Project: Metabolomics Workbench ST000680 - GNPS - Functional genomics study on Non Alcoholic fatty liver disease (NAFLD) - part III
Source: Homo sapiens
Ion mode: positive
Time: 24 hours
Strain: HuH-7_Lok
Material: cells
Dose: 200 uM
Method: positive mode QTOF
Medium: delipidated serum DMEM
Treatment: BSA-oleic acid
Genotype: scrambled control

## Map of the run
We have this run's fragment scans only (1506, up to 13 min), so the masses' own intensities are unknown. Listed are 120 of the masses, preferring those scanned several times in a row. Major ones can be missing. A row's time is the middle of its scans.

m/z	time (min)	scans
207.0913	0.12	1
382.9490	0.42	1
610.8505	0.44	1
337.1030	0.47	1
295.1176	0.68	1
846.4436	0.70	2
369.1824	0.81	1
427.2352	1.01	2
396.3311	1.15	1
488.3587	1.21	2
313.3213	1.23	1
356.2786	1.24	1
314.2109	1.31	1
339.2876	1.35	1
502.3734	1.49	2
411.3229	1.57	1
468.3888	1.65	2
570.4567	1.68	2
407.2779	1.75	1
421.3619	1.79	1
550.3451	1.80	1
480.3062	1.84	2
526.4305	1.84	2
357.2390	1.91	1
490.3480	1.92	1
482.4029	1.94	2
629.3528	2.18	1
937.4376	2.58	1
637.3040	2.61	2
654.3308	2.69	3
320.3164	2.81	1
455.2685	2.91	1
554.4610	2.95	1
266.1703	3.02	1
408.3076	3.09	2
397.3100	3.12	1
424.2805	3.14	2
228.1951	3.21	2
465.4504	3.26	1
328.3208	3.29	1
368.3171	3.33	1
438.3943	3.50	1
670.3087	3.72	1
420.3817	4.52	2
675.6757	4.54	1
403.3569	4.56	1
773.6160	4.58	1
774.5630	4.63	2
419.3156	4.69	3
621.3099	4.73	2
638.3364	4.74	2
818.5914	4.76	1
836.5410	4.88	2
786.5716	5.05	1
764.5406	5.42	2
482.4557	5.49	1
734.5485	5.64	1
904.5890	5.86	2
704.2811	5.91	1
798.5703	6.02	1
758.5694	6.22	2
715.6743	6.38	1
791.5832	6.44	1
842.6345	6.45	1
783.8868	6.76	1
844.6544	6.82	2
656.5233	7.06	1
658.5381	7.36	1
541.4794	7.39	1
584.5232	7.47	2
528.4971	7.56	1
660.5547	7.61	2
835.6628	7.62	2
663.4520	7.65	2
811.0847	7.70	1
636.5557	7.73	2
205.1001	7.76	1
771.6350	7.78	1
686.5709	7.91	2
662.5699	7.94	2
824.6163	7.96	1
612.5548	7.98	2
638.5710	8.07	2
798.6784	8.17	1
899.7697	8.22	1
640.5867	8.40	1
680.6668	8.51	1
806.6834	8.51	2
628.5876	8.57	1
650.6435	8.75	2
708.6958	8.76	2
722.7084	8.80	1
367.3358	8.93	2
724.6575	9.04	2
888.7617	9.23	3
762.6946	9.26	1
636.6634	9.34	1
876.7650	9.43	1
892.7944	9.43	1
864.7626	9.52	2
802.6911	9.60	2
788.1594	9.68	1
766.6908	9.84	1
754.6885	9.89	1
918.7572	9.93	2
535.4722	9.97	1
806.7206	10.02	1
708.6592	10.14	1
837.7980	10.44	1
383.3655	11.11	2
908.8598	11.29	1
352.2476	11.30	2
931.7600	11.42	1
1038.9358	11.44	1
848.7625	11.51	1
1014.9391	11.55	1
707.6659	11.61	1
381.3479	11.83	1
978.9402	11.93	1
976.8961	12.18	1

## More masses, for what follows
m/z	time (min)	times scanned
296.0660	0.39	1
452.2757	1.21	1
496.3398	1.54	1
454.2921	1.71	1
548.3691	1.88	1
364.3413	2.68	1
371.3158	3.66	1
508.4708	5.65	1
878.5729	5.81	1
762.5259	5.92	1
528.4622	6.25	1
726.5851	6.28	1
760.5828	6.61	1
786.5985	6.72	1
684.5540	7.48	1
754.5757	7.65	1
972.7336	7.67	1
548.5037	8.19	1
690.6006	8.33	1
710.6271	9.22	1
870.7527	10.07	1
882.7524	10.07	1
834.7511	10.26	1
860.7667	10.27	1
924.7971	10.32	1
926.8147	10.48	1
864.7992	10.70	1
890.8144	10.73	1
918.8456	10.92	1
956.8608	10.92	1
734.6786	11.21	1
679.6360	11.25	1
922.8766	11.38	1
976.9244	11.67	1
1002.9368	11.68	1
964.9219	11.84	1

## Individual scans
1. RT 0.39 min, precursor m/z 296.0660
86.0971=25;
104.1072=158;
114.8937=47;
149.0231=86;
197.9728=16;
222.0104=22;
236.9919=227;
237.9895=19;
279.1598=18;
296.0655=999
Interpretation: Mass differences fit C3H9N to 236.9919. [M+K]+ of C8H20NO6P; best candidate, uncertain: Glycero-3-phosphocholine, C[N+](C)(C)CCOP(=O)([O-])OCC(O)CO. (p = 0.52)

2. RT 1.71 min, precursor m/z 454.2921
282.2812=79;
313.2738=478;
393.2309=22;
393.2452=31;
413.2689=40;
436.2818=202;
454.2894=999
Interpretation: [M+H]+ of LPE 16:0, C21H44NO7P (rule-based lipid annotation). Branching and the place of the chain on the backbone are not determined.

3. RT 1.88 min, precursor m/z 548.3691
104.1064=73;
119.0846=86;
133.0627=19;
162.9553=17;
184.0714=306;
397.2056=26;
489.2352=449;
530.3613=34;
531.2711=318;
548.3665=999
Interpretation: Level 3: LPC 20:2 | C28H54NO7P | [M+H]+. The chain is known only by its carbons and double bonds.

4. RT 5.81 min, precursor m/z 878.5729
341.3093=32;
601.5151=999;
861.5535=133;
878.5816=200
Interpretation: [M+NH4]+ of PI 36:3, C45H81O13P (rule-based lipid annotation).

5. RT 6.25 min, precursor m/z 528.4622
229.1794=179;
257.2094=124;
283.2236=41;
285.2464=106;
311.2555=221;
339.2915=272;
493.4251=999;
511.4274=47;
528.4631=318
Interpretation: Level 3: DG 28:1 | C31H58O5 | [M+NH4]+.

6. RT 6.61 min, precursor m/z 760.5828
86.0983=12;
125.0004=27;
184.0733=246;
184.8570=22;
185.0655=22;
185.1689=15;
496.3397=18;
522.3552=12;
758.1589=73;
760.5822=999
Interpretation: PC 34:1, C42H82NO8P, [M+H]+; phosphatidylcholine by its class-specific fragments.

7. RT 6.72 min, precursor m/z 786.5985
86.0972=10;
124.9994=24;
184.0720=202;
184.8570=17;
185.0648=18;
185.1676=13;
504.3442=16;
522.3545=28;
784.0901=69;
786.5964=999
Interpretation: PC 36:2, C44H84NO8P, [M+H]+; phosphatidylcholine by its class-specific fragments.

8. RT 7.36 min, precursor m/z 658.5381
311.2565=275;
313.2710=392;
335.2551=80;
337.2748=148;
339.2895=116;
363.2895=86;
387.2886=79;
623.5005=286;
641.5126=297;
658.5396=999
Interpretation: Level 3: DG 38:6 | C41H68O5 | [M+NH4]+.

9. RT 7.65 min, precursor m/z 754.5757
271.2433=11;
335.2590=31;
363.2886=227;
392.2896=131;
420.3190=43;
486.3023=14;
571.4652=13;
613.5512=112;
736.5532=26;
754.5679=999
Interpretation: A weak lead: PE O-38:4, C43H80NO7P, [M+H]+. (p = 0.58)

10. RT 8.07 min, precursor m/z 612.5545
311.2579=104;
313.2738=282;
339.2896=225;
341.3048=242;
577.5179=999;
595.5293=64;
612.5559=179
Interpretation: Lipid: DG 34:1 (C37H70O5, [M+NH4]+). Only the total of carbons and double bonds is known.

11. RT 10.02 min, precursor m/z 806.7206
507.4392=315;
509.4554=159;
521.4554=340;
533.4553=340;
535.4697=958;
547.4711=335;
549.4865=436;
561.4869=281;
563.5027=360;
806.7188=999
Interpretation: triacylglycerol; TG 47:2; C50H92O6; [M+NH4]+.

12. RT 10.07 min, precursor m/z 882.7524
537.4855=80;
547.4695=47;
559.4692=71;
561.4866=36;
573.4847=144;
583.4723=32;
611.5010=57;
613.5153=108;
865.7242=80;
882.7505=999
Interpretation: [M+NH4]+ of TG 53:6, C56H96O6 (rule-based lipid annotation).

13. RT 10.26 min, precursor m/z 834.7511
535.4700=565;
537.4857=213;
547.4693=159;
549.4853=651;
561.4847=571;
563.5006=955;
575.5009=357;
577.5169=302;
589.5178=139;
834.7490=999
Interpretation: Lipid: TG 49:2 (C52H96O6, [M+NH4]+).

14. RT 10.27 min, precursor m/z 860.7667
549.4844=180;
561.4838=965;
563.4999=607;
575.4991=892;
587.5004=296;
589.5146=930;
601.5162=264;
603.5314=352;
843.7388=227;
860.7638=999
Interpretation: Lipid: TG 51:3 (C54H98O6, [M+NH4]+).

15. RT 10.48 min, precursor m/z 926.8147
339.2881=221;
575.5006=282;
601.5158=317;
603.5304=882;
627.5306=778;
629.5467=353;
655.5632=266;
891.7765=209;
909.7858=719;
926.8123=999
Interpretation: Lipid: TG 56:5 (C59H104O6, [M+NH4]+).

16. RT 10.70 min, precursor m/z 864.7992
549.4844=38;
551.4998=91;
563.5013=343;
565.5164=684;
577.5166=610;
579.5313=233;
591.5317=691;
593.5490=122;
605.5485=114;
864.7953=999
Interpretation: [M+NH4]+ of TG 51:1, C54H102O6 (rule-based lipid annotation).

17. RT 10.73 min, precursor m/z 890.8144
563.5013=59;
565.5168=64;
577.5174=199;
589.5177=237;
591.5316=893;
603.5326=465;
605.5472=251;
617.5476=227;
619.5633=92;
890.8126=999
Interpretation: triacylglycerol; TG 53:2; C56H104O6; [M+NH4]+.

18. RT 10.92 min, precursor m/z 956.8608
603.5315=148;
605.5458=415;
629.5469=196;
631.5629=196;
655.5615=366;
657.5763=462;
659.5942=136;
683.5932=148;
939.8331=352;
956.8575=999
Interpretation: Level 3: TG 58:4 | C61H110O6 | [M+NH4]+.

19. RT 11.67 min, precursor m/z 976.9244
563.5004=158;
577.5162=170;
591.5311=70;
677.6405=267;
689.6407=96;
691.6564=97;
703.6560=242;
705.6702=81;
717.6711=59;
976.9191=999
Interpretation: triacylglycerol; TG 59:1; C62H118O6; [M+NH4]+.

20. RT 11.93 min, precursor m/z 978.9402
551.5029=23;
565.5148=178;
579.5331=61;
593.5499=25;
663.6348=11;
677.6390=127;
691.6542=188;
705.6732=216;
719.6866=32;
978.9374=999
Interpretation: Level 3: TG 59:0 | C62H120O6 | [M+NH4]+.

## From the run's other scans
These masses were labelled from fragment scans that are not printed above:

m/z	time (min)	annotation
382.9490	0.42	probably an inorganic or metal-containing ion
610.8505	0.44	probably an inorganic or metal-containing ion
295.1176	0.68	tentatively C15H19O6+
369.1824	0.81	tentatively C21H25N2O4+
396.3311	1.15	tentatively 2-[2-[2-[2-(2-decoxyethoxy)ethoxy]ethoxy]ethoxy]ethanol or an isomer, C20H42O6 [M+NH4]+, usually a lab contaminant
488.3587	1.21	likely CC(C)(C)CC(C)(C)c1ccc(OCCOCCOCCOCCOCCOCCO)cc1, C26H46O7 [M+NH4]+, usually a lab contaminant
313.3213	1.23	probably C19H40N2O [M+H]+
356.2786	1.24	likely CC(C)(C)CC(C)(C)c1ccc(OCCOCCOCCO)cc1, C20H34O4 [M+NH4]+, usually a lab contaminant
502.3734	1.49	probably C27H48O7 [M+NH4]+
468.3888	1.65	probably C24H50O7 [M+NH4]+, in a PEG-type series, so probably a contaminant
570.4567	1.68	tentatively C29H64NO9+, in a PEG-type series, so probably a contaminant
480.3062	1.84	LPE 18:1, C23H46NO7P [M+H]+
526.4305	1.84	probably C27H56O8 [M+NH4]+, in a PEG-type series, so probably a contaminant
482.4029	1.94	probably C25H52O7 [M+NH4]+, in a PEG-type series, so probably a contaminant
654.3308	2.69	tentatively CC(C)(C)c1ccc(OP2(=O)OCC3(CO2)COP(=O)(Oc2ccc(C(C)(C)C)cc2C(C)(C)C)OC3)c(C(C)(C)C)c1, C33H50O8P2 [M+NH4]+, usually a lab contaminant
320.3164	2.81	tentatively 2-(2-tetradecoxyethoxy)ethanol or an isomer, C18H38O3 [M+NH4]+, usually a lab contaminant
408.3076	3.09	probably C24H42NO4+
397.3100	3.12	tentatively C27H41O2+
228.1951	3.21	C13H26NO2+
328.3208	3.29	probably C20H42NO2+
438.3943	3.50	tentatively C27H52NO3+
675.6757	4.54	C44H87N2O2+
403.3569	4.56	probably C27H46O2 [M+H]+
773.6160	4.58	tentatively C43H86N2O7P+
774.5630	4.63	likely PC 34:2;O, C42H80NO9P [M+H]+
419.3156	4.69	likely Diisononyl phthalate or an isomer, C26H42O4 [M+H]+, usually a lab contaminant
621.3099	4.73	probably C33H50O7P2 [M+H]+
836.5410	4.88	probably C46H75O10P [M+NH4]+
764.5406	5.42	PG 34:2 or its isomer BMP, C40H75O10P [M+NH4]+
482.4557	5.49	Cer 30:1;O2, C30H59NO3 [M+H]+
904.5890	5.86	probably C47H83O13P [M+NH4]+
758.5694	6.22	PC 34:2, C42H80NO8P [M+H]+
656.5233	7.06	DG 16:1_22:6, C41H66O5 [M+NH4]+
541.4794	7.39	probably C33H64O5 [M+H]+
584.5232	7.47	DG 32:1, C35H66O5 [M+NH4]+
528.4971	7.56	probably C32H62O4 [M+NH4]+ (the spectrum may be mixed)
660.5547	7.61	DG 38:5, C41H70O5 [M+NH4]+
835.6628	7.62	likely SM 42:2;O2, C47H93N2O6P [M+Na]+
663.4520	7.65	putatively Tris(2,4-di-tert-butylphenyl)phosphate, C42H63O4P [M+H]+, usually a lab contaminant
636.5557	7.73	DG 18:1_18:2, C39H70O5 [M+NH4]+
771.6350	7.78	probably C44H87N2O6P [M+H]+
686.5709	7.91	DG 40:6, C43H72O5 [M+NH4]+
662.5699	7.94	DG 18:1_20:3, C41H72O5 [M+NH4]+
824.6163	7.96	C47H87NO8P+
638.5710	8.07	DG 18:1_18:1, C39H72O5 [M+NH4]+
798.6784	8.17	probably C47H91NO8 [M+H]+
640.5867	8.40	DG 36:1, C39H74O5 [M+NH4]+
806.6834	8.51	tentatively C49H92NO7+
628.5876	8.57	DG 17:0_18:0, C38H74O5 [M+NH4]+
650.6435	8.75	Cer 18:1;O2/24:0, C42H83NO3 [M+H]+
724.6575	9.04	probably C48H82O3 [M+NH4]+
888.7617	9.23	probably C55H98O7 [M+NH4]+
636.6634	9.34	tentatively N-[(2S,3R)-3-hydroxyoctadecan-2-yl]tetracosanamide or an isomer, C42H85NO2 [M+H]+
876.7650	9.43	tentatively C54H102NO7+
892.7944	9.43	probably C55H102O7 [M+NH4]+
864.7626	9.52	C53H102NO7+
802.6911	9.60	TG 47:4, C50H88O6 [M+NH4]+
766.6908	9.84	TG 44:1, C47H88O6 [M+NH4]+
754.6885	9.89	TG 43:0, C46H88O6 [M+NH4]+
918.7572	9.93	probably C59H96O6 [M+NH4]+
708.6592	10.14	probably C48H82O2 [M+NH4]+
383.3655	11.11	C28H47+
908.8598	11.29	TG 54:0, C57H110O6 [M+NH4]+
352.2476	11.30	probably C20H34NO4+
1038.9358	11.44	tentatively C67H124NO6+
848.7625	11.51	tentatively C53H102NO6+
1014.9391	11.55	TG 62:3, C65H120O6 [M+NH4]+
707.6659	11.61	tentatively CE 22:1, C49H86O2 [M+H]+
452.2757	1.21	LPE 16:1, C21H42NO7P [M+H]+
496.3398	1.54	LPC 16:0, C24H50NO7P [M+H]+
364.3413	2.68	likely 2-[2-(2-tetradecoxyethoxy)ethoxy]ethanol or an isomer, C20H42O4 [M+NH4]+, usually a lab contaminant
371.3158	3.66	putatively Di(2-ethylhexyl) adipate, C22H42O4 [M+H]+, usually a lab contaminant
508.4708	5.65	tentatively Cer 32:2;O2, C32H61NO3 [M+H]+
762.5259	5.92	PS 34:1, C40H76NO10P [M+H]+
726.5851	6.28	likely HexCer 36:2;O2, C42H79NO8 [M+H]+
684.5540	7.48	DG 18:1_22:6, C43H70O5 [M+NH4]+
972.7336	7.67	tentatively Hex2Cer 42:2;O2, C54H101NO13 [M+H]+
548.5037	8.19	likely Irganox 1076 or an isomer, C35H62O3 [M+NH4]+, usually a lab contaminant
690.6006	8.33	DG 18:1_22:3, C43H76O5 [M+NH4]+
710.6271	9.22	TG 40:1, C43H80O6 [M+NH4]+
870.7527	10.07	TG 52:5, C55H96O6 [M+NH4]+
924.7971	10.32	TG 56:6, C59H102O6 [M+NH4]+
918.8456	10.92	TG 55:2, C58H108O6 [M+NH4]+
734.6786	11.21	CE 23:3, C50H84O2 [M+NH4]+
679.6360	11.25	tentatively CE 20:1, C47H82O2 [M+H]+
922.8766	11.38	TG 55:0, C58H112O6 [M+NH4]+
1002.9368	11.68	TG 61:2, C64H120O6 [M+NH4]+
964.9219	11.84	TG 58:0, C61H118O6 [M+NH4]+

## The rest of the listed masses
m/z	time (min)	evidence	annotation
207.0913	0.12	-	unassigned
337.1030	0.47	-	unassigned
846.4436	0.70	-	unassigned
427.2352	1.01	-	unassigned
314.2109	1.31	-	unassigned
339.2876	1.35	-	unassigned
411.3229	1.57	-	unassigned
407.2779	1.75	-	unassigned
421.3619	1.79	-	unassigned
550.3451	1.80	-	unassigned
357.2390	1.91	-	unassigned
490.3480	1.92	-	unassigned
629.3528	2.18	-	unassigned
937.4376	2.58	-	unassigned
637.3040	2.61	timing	probably [M+H]+ of the molecule that gives 654.3308 (C33H50O8P2), usually a lab contaminant
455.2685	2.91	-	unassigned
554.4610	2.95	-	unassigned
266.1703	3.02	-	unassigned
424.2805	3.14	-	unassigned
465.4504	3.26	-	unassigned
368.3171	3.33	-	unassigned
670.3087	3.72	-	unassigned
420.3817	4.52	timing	probably [M+NH4]+ of the molecule that gives 403.3569 (C27H46O2)
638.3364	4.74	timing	probably [M+NH4]+ of the molecule that gives 621.3099 (C33H50O7P2)
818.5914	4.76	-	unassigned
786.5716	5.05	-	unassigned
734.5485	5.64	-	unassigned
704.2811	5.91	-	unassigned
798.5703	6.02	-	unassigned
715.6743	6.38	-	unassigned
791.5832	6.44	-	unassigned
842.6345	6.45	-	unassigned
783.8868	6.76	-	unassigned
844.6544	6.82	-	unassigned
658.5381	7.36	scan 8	DG 38:6, C41H68O5 [M+NH4]+
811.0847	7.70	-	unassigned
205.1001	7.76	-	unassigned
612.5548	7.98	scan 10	DG 34:1, C37H70O5 [M+NH4]+
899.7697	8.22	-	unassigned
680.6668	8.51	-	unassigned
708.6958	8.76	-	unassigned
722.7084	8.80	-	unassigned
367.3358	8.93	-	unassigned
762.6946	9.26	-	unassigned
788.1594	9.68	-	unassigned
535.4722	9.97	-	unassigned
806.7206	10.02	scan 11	TG 47:2, C50H92O6 [M+NH4]+
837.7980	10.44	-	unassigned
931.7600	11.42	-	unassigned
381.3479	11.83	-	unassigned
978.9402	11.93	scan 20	TG 59:0, C62H120O6 [M+NH4]+
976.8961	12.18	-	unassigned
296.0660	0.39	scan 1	tentatively Glycero-3-phosphocholine, C8H20NO6P [M+K]+
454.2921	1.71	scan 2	LPE 16:0, C21H44NO7P [M+H]+
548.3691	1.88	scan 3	LPC 20:2, C28H54NO7P [M+H]+
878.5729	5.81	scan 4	PI 36:3, C45H81O13P [M+NH4]+
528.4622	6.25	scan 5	DG 28:1, C31H58O5 [M+NH4]+
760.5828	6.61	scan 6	PC 34:1, C42H82NO8P [M+H]+
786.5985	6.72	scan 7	PC 36:2, C44H84NO8P [M+H]+
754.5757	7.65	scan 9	tentatively PE O-38:4, C43H80NO7P [M+H]+
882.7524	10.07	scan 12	TG 53:6, C56H96O6 [M+NH4]+
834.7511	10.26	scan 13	TG 49:2, C52H96O6 [M+NH4]+
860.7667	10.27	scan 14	TG 51:3, C54H98O6 [M+NH4]+
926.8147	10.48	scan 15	TG 56:5, C59H104O6 [M+NH4]+
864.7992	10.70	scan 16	TG 51:1, C54H102O6 [M+NH4]+
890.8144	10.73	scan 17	TG 53:2, C56H104O6 [M+NH4]+
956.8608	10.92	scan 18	TG 58:4, C61H110O6 [M+NH4]+
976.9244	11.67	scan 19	TG 59:1, C62H118O6 [M+NH4]+

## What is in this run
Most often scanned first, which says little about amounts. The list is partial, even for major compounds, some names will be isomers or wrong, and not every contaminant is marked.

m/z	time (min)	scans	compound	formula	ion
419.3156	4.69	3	likely Diisononyl phthalate or an isomer, usually a lab contaminant	C26H42O4	[M+H]+
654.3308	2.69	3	tentatively CC(C)(C)c1ccc(OP2(=O)OCC3(CO2)COP(=O)(Oc2ccc(C(C)(C)C)cc2C(C)(C)C)OC3)c(C(C)(C)C)c1, usually a lab contaminant	C33H50O8P2	[M+NH4]+
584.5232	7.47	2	DG 32:1	C35H66O5	[M+NH4]+
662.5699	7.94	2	DG 18:1_20:3	C41H72O5	[M+NH4]+
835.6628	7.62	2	likely SM 42:2;O2	C47H93N2O6P	[M+Na]+
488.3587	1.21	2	likely CC(C)(C)CC(C)(C)c1ccc(OCCOCCOCCOCCOCCOCCO)cc1, usually a lab contaminant	C26H46O7	[M+NH4]+
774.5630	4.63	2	likely PC 34:2;O	C42H80NO9P	[M+H]+
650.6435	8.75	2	Cer 18:1;O2/24:0	C42H83NO3	[M+H]+
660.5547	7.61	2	DG 38:5	C41H70O5	[M+NH4]+
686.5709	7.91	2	DG 40:6	C43H72O5	[M+NH4]+
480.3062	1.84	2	LPE 18:1	C23H46NO7P	[M+H]+
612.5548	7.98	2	DG 34:1	C37H70O5	[M+NH4]+
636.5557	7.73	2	DG 18:1_18:2	C39H70O5	[M+NH4]+
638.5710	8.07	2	DG 18:1_18:1	C39H72O5	[M+NH4]+
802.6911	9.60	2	TG 47:4	C50H88O6	[M+NH4]+
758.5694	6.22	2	PC 34:2	C42H80NO8P	[M+H]+
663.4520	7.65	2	putatively Tris(2,4-di-tert-butylphenyl)phosphate, usually a lab contaminant	C42H63O4P	[M+H]+
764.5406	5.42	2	PG 34:2 or its isomer BMP	C40H75O10P	[M+NH4]+
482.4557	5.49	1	Cer 30:1;O2	C30H59NO3	[M+H]+
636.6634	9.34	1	tentatively N-[(2S,3R)-3-hydroxyoctadecan-2-yl]tetracosanamide or an isomer	C42H85NO2	[M+H]+
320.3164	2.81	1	tentatively 2-(2-tetradecoxyethoxy)ethanol or an isomer, usually a lab contaminant	C18H38O3	[M+NH4]+
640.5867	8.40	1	DG 36:1	C39H74O5	[M+NH4]+
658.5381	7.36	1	DG 38:6	C41H68O5	[M+NH4]+
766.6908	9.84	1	TG 44:1	C47H88O6	[M+NH4]+
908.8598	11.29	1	TG 54:0	C57H110O6	[M+NH4]+
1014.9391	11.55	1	TG 62:3	C65H120O6	[M+NH4]+
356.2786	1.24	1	likely CC(C)(C)CC(C)(C)c1ccc(OCCOCCOCCO)cc1, usually a lab contaminant	C20H34O4	[M+NH4]+
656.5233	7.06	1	DG 16:1_22:6	C41H66O5	[M+NH4]+
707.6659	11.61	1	tentatively CE 22:1	C49H86O2	[M+H]+
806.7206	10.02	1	TG 47:2	C50H92O6	[M+NH4]+
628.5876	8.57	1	DG 17:0_18:0	C38H74O5	[M+NH4]+
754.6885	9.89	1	TG 43:0	C46H88O6	[M+NH4]+
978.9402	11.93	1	TG 59:0	C62H120O6	[M+NH4]+
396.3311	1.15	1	tentatively 2-[2-[2-[2-(2-decoxyethoxy)ethoxy]ethoxy]ethoxy]ethanol or an isomer, usually a lab contaminant	C20H42O6	[M+NH4]+
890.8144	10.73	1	TG 53:2	C56H104O6	[M+NH4]+
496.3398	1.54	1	LPC 16:0	C24H50NO7P	[M+H]+
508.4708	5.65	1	tentatively Cer 32:2;O2	C32H61NO3	[M+H]+
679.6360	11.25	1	tentatively CE 20:1	C47H82O2	[M+H]+
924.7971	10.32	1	TG 56:6	C59H102O6	[M+NH4]+
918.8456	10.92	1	TG 55:2	C58H108O6	[M+NH4]+
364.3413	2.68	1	likely 2-[2-(2-tetradecoxyethoxy)ethoxy]ethanol or an isomer, usually a lab contaminant	C20H42O4	[M+NH4]+
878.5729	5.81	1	PI 36:3	C45H81O13P	[M+NH4]+
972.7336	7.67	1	tentatively Hex2Cer 42:2;O2	C54H101NO13	[M+H]+
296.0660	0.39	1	tentatively Glycero-3-phosphocholine	C8H20NO6P	[M+K]+
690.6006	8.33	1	DG 18:1_22:3	C43H76O5	[M+NH4]+
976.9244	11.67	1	TG 59:1	C62H118O6	[M+NH4]+
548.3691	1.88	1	LPC 20:2	C28H54NO7P	[M+H]+
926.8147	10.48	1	TG 56:5	C59H104O6	[M+NH4]+
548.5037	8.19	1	likely Irganox 1076 or an isomer, usually a lab contaminant	C35H62O3	[M+NH4]+
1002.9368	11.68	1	TG 61:2	C64H120O6	[M+NH4]+
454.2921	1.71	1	LPE 16:0	C21H44NO7P	[M+H]+
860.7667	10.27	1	TG 51:3	C54H98O6	[M+NH4]+
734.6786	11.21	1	CE 23:3	C50H84O2	[M+NH4]+
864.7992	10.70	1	TG 51:1	C54H102O6	[M+NH4]+
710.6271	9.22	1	TG 40:1	C43H80O6	[M+NH4]+
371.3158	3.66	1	putatively Di(2-ethylhexyl) adipate, usually a lab contaminant	C22H42O4	[M+H]+
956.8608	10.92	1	TG 58:4	C61H110O6	[M+NH4]+
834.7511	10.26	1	TG 49:2	C52H96O6	[M+NH4]+
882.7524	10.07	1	TG 53:6	C56H96O6	[M+NH4]+
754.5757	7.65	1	tentatively PE O-38:4	C43H80NO7P	[M+H]+
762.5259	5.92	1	PS 34:1	C40H76NO10P	[M+H]+
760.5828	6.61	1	PC 34:1	C42H82NO8P	[M+H]+
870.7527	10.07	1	TG 52:5	C55H96O6	[M+NH4]+
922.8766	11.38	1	TG 55:0	C58H112O6	[M+NH4]+
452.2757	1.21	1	LPE 16:1	C21H42NO7P	[M+H]+
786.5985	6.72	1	PC 36:2	C44H84NO8P	[M+H]+
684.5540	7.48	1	DG 18:1_22:6	C43H70O5	[M+NH4]+
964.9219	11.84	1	TG 58:0	C61H118O6	[M+NH4]+
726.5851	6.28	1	likely HexCer 36:2;O2	C42H79NO8	[M+H]+
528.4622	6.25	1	DG 28:1	C31H58O5	[M+NH4]+